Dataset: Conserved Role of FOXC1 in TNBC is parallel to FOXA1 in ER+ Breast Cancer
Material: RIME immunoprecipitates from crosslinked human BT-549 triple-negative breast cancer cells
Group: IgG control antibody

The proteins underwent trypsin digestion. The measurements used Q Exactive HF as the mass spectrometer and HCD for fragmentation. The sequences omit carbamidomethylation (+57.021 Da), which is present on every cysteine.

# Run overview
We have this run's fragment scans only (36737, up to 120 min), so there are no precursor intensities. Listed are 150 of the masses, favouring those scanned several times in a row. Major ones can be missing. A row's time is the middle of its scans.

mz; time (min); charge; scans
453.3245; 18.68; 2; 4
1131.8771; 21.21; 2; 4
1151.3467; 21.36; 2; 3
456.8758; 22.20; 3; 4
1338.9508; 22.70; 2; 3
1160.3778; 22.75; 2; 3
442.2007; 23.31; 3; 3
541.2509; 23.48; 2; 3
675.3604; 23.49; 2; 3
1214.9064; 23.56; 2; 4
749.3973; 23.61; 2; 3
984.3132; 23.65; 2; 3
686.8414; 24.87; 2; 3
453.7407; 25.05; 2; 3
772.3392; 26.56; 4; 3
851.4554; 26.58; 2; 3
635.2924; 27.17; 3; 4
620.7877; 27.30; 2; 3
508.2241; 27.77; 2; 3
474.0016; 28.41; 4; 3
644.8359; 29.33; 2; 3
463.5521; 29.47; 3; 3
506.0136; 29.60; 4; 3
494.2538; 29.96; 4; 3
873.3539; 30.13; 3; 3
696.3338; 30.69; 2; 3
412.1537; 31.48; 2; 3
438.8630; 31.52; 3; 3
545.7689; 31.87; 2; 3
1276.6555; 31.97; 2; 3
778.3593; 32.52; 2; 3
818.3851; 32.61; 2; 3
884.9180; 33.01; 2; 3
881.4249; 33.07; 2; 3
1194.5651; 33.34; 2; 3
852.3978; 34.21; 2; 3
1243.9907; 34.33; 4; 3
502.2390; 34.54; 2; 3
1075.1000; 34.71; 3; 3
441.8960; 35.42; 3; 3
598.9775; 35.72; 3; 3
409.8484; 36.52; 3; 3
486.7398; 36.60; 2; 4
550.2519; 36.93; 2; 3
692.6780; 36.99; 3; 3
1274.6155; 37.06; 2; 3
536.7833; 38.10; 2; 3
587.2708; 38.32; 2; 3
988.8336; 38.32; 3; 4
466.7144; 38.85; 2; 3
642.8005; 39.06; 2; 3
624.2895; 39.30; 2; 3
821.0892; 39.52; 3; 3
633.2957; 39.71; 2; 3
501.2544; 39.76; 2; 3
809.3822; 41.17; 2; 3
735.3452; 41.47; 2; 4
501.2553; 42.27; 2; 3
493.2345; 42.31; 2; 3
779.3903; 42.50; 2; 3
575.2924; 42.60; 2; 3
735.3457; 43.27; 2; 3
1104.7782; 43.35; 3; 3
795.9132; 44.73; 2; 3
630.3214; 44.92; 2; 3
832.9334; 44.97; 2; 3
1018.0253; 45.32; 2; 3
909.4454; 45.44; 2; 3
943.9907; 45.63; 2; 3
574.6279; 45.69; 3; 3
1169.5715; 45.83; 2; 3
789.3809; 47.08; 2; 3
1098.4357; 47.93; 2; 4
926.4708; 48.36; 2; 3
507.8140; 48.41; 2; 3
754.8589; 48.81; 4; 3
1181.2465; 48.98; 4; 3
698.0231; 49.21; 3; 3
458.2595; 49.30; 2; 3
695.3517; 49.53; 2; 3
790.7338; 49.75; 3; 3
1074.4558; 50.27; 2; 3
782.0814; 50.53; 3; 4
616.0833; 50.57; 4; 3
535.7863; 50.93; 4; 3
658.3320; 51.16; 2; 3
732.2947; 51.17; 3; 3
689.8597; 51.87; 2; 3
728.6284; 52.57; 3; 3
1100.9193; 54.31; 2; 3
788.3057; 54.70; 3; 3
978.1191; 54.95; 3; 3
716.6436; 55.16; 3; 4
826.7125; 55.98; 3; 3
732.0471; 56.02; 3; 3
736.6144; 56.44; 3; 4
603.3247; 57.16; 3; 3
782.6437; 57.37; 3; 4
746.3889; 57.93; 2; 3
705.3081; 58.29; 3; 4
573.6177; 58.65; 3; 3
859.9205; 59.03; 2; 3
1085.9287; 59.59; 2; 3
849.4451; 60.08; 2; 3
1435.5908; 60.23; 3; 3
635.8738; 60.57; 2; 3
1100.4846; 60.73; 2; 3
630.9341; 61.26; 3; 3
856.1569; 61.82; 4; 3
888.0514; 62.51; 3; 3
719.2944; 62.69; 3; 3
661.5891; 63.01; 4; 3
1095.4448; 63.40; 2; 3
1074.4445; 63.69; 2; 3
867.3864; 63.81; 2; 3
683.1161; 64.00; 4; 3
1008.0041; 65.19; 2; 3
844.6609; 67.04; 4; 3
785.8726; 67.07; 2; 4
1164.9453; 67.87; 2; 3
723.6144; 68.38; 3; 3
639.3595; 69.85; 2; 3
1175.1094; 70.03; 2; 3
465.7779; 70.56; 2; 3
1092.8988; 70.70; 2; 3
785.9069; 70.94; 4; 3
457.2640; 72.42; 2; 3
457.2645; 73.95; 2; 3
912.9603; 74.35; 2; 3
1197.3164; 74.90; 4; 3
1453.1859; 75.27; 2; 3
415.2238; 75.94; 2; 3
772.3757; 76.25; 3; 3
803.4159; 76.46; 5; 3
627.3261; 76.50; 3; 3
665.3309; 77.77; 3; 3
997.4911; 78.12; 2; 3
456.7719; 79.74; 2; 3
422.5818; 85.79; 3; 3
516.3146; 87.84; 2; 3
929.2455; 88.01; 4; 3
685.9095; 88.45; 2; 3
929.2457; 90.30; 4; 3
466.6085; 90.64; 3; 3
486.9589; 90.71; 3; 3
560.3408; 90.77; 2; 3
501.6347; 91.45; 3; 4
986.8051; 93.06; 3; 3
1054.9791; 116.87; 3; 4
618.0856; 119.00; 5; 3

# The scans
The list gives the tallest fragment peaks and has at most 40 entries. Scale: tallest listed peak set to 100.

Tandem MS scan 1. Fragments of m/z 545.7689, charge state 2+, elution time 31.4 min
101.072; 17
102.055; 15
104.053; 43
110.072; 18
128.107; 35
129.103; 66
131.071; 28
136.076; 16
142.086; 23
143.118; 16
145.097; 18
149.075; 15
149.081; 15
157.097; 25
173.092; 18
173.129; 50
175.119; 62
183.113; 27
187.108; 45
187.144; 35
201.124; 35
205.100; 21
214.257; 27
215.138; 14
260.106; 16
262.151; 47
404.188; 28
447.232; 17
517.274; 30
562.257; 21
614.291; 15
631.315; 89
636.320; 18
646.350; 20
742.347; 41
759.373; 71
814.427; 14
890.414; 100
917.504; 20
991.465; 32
Rank 1: VTMQNLNDR
How sure: 99%
Source protein: Keratin, type I cytoskeletal 10 (KRT10, P13645) (or a close relative), a common contaminant
What each peak is:
ion	m/z
y1	175.119
y3	404.188
y4	517.274
y5	631.315
y6	759.373
y7	890.414
y8	991.465
b2	201.124
y5-NH3	614.291
y6-NH3	742.347
b2-H2O	183.113
a2	173.129
internal MQ	260.106
imm(Q)	101.072
imm(M)	104.053

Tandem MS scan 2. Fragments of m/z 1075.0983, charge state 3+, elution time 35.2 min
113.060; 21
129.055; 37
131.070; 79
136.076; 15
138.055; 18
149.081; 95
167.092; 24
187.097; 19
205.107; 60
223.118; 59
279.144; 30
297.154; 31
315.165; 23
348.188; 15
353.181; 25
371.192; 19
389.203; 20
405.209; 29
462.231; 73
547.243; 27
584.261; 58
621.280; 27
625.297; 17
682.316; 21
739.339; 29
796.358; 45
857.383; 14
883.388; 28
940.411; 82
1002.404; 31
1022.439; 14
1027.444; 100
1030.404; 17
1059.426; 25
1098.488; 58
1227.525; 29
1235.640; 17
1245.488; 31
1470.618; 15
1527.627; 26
Rank 1: GGSGGSHGGGSGFGGESGGSYGGGEEASGSGGGYGGGSGK
How sure: 90%
Source protein: Keratin, type I cytoskeletal 9 (KRT9, P35527) (or a close relative), a common contaminant
What each peak is:
ion	m/z
y4	348.188
y5	405.209
y6	462.231
y7	625.297
y8	682.316
y9	739.339
y10	796.358
y11	883.388
y12	940.411
y13	1027.444
y14	1098.488
y15	1227.525
y18	1470.618
y19	1527.627
b13	1002.404
b14	1059.426
b16	1245.488
imm(Y)	136.076

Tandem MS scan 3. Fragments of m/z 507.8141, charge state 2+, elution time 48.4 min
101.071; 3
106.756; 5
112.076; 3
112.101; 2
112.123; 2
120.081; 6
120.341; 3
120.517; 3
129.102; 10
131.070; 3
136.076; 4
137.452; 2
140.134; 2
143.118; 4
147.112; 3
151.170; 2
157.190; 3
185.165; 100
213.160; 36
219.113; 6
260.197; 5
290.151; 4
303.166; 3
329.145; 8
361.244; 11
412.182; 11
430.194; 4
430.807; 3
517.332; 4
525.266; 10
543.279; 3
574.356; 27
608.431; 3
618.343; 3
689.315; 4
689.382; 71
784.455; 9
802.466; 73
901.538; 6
Rank 1: VLLDGKEIK
How sure: 99%
Source protein: ATP-dependent translocase ABCB1 (ABCB1, P08183)
What each peak is:
ion	m/z
y1	147.112
y2	260.197
y4	517.332
y5	574.356
y6	689.382
y7	802.466
b2	213.160
y1-H2O	129.102
y7-H2O	784.455
a2	185.165
internal DGKE	430.194

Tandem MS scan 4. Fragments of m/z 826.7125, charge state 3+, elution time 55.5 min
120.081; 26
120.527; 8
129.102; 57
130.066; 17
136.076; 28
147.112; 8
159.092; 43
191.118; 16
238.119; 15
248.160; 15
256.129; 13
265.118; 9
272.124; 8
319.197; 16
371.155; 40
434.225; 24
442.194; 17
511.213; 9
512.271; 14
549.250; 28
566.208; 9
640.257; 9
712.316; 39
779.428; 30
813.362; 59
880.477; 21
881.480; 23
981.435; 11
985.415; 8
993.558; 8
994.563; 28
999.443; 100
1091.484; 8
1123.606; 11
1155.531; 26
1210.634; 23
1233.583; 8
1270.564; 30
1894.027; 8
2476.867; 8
Rank 1: AFKQYANDNGVDGVWTYDDATK
How sure: 90%
Source protein: Immunoglobulin G-binding protein G (spg, P06654, Streptococcus sp.), a common contaminant
What each peak is:
ion	m/z
y1	147.112
y2	248.160
y3	319.197
y4	434.225
y5	549.250
y6	712.316
y7	813.362
y8	999.443
y10	1155.531
y11	1270.564
y1-H2O	129.102
y8-H2O	981.435
b10-H2O	1091.484
a2	191.118
internal TY	265.118
internal GVD	272.124
imm(F)	120.081
imm(Y)	136.076
imm(W)	159.092

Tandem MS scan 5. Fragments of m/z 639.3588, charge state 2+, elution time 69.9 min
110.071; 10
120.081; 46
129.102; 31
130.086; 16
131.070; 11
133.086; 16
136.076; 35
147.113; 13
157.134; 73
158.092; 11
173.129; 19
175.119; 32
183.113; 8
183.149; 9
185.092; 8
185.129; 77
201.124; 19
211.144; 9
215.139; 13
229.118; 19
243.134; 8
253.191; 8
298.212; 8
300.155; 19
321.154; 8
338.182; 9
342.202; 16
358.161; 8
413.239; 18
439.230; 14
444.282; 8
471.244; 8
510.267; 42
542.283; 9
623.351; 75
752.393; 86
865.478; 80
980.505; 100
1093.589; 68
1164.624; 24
Rank 1: LALDIEIATYR
How sure: 50%
Not ruled out: LALDLEIATYR (50%)
Leucine and isoleucine cannot be told apart here.
Source protein: Keratin, type II cytoskeletal 1 (KRT1, P04264) (or a close relative), a common contaminant
What each peak is (first sequence):
ion	m/z
y1	175.119
y2	338.182
y3	439.230
y4	510.267
y5	623.351
y6	752.393
y7	865.478
y8	980.505
y9	1093.589
y10	1164.624
b2	185.129
b3	298.212
b4	413.239
y1-NH3	158.092
y2-NH3	321.154
a2	157.134
internal LD-CO	201.124
internal IE-CO	215.139
internal LD	229.118
internal IE	243.134
internal ALD	300.155
internal LDI	342.202
internal DIE	358.161
internal LDIE	471.244
imm(Y)	136.076

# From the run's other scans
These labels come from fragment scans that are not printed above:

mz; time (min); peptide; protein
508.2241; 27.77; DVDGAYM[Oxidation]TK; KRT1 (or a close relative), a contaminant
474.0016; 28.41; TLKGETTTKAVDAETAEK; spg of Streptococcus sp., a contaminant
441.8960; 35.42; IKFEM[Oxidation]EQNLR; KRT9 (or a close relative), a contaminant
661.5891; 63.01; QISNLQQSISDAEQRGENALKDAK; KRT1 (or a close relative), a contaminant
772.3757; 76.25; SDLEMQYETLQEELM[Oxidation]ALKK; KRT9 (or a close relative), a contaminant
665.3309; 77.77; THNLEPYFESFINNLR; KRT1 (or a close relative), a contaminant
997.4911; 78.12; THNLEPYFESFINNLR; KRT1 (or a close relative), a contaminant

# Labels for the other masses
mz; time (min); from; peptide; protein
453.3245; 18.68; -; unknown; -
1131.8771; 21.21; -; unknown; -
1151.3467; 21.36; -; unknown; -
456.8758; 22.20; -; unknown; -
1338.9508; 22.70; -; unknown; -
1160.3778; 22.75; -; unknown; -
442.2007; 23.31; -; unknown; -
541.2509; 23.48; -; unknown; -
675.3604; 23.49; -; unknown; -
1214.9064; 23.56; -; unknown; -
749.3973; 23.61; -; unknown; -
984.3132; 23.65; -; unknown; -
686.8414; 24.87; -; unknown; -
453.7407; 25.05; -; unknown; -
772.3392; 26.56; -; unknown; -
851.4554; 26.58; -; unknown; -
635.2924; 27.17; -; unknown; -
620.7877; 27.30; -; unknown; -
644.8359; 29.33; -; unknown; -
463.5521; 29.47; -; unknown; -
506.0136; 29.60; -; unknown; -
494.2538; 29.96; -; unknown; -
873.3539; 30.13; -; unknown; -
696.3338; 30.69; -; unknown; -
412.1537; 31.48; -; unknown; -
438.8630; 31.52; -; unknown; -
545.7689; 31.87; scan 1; VTMQNLNDR; KRT10 (or a close relative), a contaminant
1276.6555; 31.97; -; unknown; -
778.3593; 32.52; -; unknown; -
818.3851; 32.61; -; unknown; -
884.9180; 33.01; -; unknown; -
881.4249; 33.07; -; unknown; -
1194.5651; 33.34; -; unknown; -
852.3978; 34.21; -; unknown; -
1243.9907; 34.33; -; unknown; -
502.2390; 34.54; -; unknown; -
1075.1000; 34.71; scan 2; GGSGGSHGGGSGFGGESGGSYGGGEEASGSGGGYGGGSGK; KRT9 (or a close relative), a contaminant
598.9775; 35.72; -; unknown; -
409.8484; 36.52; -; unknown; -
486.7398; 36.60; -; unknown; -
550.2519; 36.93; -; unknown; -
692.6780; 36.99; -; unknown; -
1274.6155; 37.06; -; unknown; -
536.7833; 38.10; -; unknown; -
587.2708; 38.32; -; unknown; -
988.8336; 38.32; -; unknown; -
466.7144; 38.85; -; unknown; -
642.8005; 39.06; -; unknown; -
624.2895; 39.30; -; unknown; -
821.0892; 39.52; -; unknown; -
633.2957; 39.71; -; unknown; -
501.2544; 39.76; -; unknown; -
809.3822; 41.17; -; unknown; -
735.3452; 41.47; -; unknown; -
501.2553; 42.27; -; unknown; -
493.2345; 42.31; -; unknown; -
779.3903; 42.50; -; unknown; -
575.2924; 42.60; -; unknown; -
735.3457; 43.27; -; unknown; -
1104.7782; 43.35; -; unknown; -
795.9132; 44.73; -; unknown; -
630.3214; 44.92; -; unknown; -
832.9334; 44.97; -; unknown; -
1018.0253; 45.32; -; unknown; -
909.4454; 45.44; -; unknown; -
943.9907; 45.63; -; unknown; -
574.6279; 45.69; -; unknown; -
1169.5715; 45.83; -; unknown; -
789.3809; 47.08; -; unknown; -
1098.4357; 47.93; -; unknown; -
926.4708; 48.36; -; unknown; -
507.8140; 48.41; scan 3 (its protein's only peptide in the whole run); VLLDGKEIK; ABCB1 (rests on one peptide)
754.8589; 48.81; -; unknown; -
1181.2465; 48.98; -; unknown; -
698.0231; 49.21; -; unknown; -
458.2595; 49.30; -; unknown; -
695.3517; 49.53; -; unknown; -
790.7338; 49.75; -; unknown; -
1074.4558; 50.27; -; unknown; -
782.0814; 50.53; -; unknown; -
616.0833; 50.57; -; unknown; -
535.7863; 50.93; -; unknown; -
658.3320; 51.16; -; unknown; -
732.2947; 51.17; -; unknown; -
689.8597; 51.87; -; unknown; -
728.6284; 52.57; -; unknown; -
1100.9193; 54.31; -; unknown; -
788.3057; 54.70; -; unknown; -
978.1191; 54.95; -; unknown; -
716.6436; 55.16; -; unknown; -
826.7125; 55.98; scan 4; AFKQYANDNGVDGVWTYDDATK; spg of Streptococcus sp., a contaminant
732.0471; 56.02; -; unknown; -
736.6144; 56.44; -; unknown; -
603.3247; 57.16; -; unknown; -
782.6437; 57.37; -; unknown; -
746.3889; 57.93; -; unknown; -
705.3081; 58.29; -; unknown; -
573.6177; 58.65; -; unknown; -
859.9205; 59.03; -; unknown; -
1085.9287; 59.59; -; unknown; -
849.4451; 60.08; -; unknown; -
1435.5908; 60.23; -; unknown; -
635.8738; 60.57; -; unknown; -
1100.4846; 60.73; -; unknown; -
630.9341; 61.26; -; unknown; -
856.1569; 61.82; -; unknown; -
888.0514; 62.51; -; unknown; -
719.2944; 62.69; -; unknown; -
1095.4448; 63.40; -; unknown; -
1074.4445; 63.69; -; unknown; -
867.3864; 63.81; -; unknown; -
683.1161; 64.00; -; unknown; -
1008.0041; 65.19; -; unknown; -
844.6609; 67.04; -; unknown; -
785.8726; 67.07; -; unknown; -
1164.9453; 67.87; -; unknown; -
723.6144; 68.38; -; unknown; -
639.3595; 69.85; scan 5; LALDIEIATYR (I or L uncertain); KRT1 (or a close relative), a contaminant
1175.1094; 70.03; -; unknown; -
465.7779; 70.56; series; probably a PEG-type polymer or detergent, one of a series 44.026 Da apart in neutral mass; -
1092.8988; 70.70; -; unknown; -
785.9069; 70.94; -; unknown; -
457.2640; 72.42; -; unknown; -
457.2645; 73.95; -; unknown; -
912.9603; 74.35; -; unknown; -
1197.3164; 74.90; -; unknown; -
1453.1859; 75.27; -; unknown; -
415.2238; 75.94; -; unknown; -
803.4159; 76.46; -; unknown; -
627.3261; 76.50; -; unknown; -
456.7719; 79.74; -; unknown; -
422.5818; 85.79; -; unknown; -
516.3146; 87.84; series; probably a PEG-type polymer or detergent, one of a series 44.026 Da apart in neutral mass; -
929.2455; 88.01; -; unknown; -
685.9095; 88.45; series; probably a PEG-type polymer or detergent, one of a series 44.026 Da apart in neutral mass; -
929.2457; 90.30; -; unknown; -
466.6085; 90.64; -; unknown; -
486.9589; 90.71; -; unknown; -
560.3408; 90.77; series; probably a PEG-type polymer or detergent, one of a series 44.026 Da apart in neutral mass; -
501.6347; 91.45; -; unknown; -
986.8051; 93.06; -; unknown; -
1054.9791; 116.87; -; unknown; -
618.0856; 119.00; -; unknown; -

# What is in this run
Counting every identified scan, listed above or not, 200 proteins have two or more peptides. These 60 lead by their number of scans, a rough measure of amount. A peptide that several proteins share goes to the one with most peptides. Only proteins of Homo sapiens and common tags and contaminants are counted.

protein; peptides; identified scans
Immunoglobulin G-binding protein G (spg, P06654, Streptococcus sp.), a common contaminant; 33; 306
Keratin, type II cytoskeletal 1 (KRT1, P04264), a common contaminant; 51; 199
Keratin, type I cytoskeletal 9 (KRT9, P35527), a common contaminant; 40; 170
Keratin, type I cytoskeletal 10 (KRT10, P13645), a common contaminant; 32; 121
Keratin, type II cytoskeletal 2 epidermal (KRT2, P35908), a common contaminant; 37; 98
Albumin (ALB, P02769, Bos taurus), a common contaminant; 24; 83
Vimentin (VIM, P08670); 33; 55
Keratin, type I cytoskeletal 14 (KRT14, P02533), a common contaminant; 20; 36
Desmoplakin (DSP, P15924); 29; 31
Actin, cytoplasmic 2 (ACTG1, P63261) (or a close relative); 13; 30
Keratin, type I cytoskeletal 16 (KRT16, P08779), a common contaminant; 13; 30
Keratin, type II cytoskeletal 5 (KRT5, P13647), a common contaminant; 16; 27
Filamin-A (FLNA, P21333); 22; 23
Pyruvate kinase PKM (PKM, P14618); 16; 22
Tubulin beta chain (TUBB, P07437); 12; 22
Prelamin-A/C (LMNA, P02545); 21; 21
Junction plakoglobin (JUP, P14923); 14; 19
Keratin, type II cytoskeletal 6A (KRT6A, P02538), a common contaminant; 13; 19
Heat shock cognate 71 kDa protein (HSPA8, P11142); 14; 18
Tubulin alpha-1A chain (TUBA1A, Q71U36) (or a close relative); 10; 17
Myosin-9 (MYH9, P35579); 16; 16
Heat shock protein HSP 90-alpha (HSP90AA1, P07900); 14; 16
Elongation factor 1-alpha 1 (EEF1A1, P68104) (or a close relative); 11; 16
Elongation factor 2 (EEF2, P13639); 13; 15
Annexin A2 (ANXA2, P07355); 12; 14
Histone H4 (H4C1, P62805); 8; 13
Nucleolin (NCL, P19338); 11; 11
Endoplasmic reticulum chaperone BiP (HSPA5, P11021); 11; 11
Moesin (MSN, P26038); 10; 10
Keratin, type II cytoskeletal 78 (KRT78, Q8N1N4), a common contaminant; 9; 10
Heterogeneous nuclear ribonucleoprotein K (HNRNPK, P61978); 9; 10
Trypsin (P00761, Sus scrofa), a common contaminant; 2; 10
Alpha-enolase (ENO1, P06733); 8; 9
Heterogeneous nuclear ribonucleoproteins A2/B1 (HNRNPA2B1, P22626); 8; 9
Desmoglein-1 (DSG1, Q02413), a common contaminant; 8; 9
Keratin, type I cytoskeletal 17 (KRT17, Q04695), a common contaminant; 7; 9
Alpha-2-HS-glycoprotein (AHSG, P12763, Bos taurus), a common contaminant; 4; 9
Annexin A1 (ANXA1, P04083); 8; 8
Eukaryotic initiation factor 4A-I (EIF4A1, P60842); 7; 8
Heat shock protein beta-1 (HSPB1, P04792); 6; 8
Heat shock protein HSP 90-beta (HSP90AB1, P08238); 7; 7
Alpha-actinin-4 (ACTN4, O43707); 7; 7
Profilin-1 (PFN1, P07737); 6; 7
Histone H1.5 (H1-5, P16401); 6; 7
Fructose-bisphosphate aldolase A (ALDOA, P04075); 6; 7
Transthyretin (TTR, O46375, Bos taurus), a common contaminant; 6; 7
Histone H2A type 1-D (H2AC7, P20671) (or a close relative); 5; 7
Glyceraldehyde-3-phosphate dehydrogenase (GAPDH, P04406); 5; 7
Histone H2B type 1-D (H2BC5, P58876) (or a close relative); 4; 7
Immunoglobulin kappa constant (IGKC, P01834) (or a close relative); 3; 7
Large ribosomal subunit protein eL6 (RPL6, Q02878); 6; 6
Histone H1.4 (H1-4, P10412); 6; 6
Large ribosomal subunit protein eL27 (RPL27, P61353); 6; 6
Heterogeneous nuclear ribonucleoprotein A1 (HNRNPA1, P09651); 6; 6
Alpha-1-antiproteinase (SERPINA1, P34955, Bos taurus), a common contaminant; 6; 6
Peptidyl-prolyl cis-trans isomerase A (PPIA, P62937); 5; 6
Serpin H1 (SERPINH1, P50454); 5; 6
Microtubule-associated protein 4 (MAP4, P27816); 5; 6
Desmocollin-1 (DSC1, Q08554), a common contaminant; 4; 6
Nucleophosmin (NPM1, P06748); 4; 6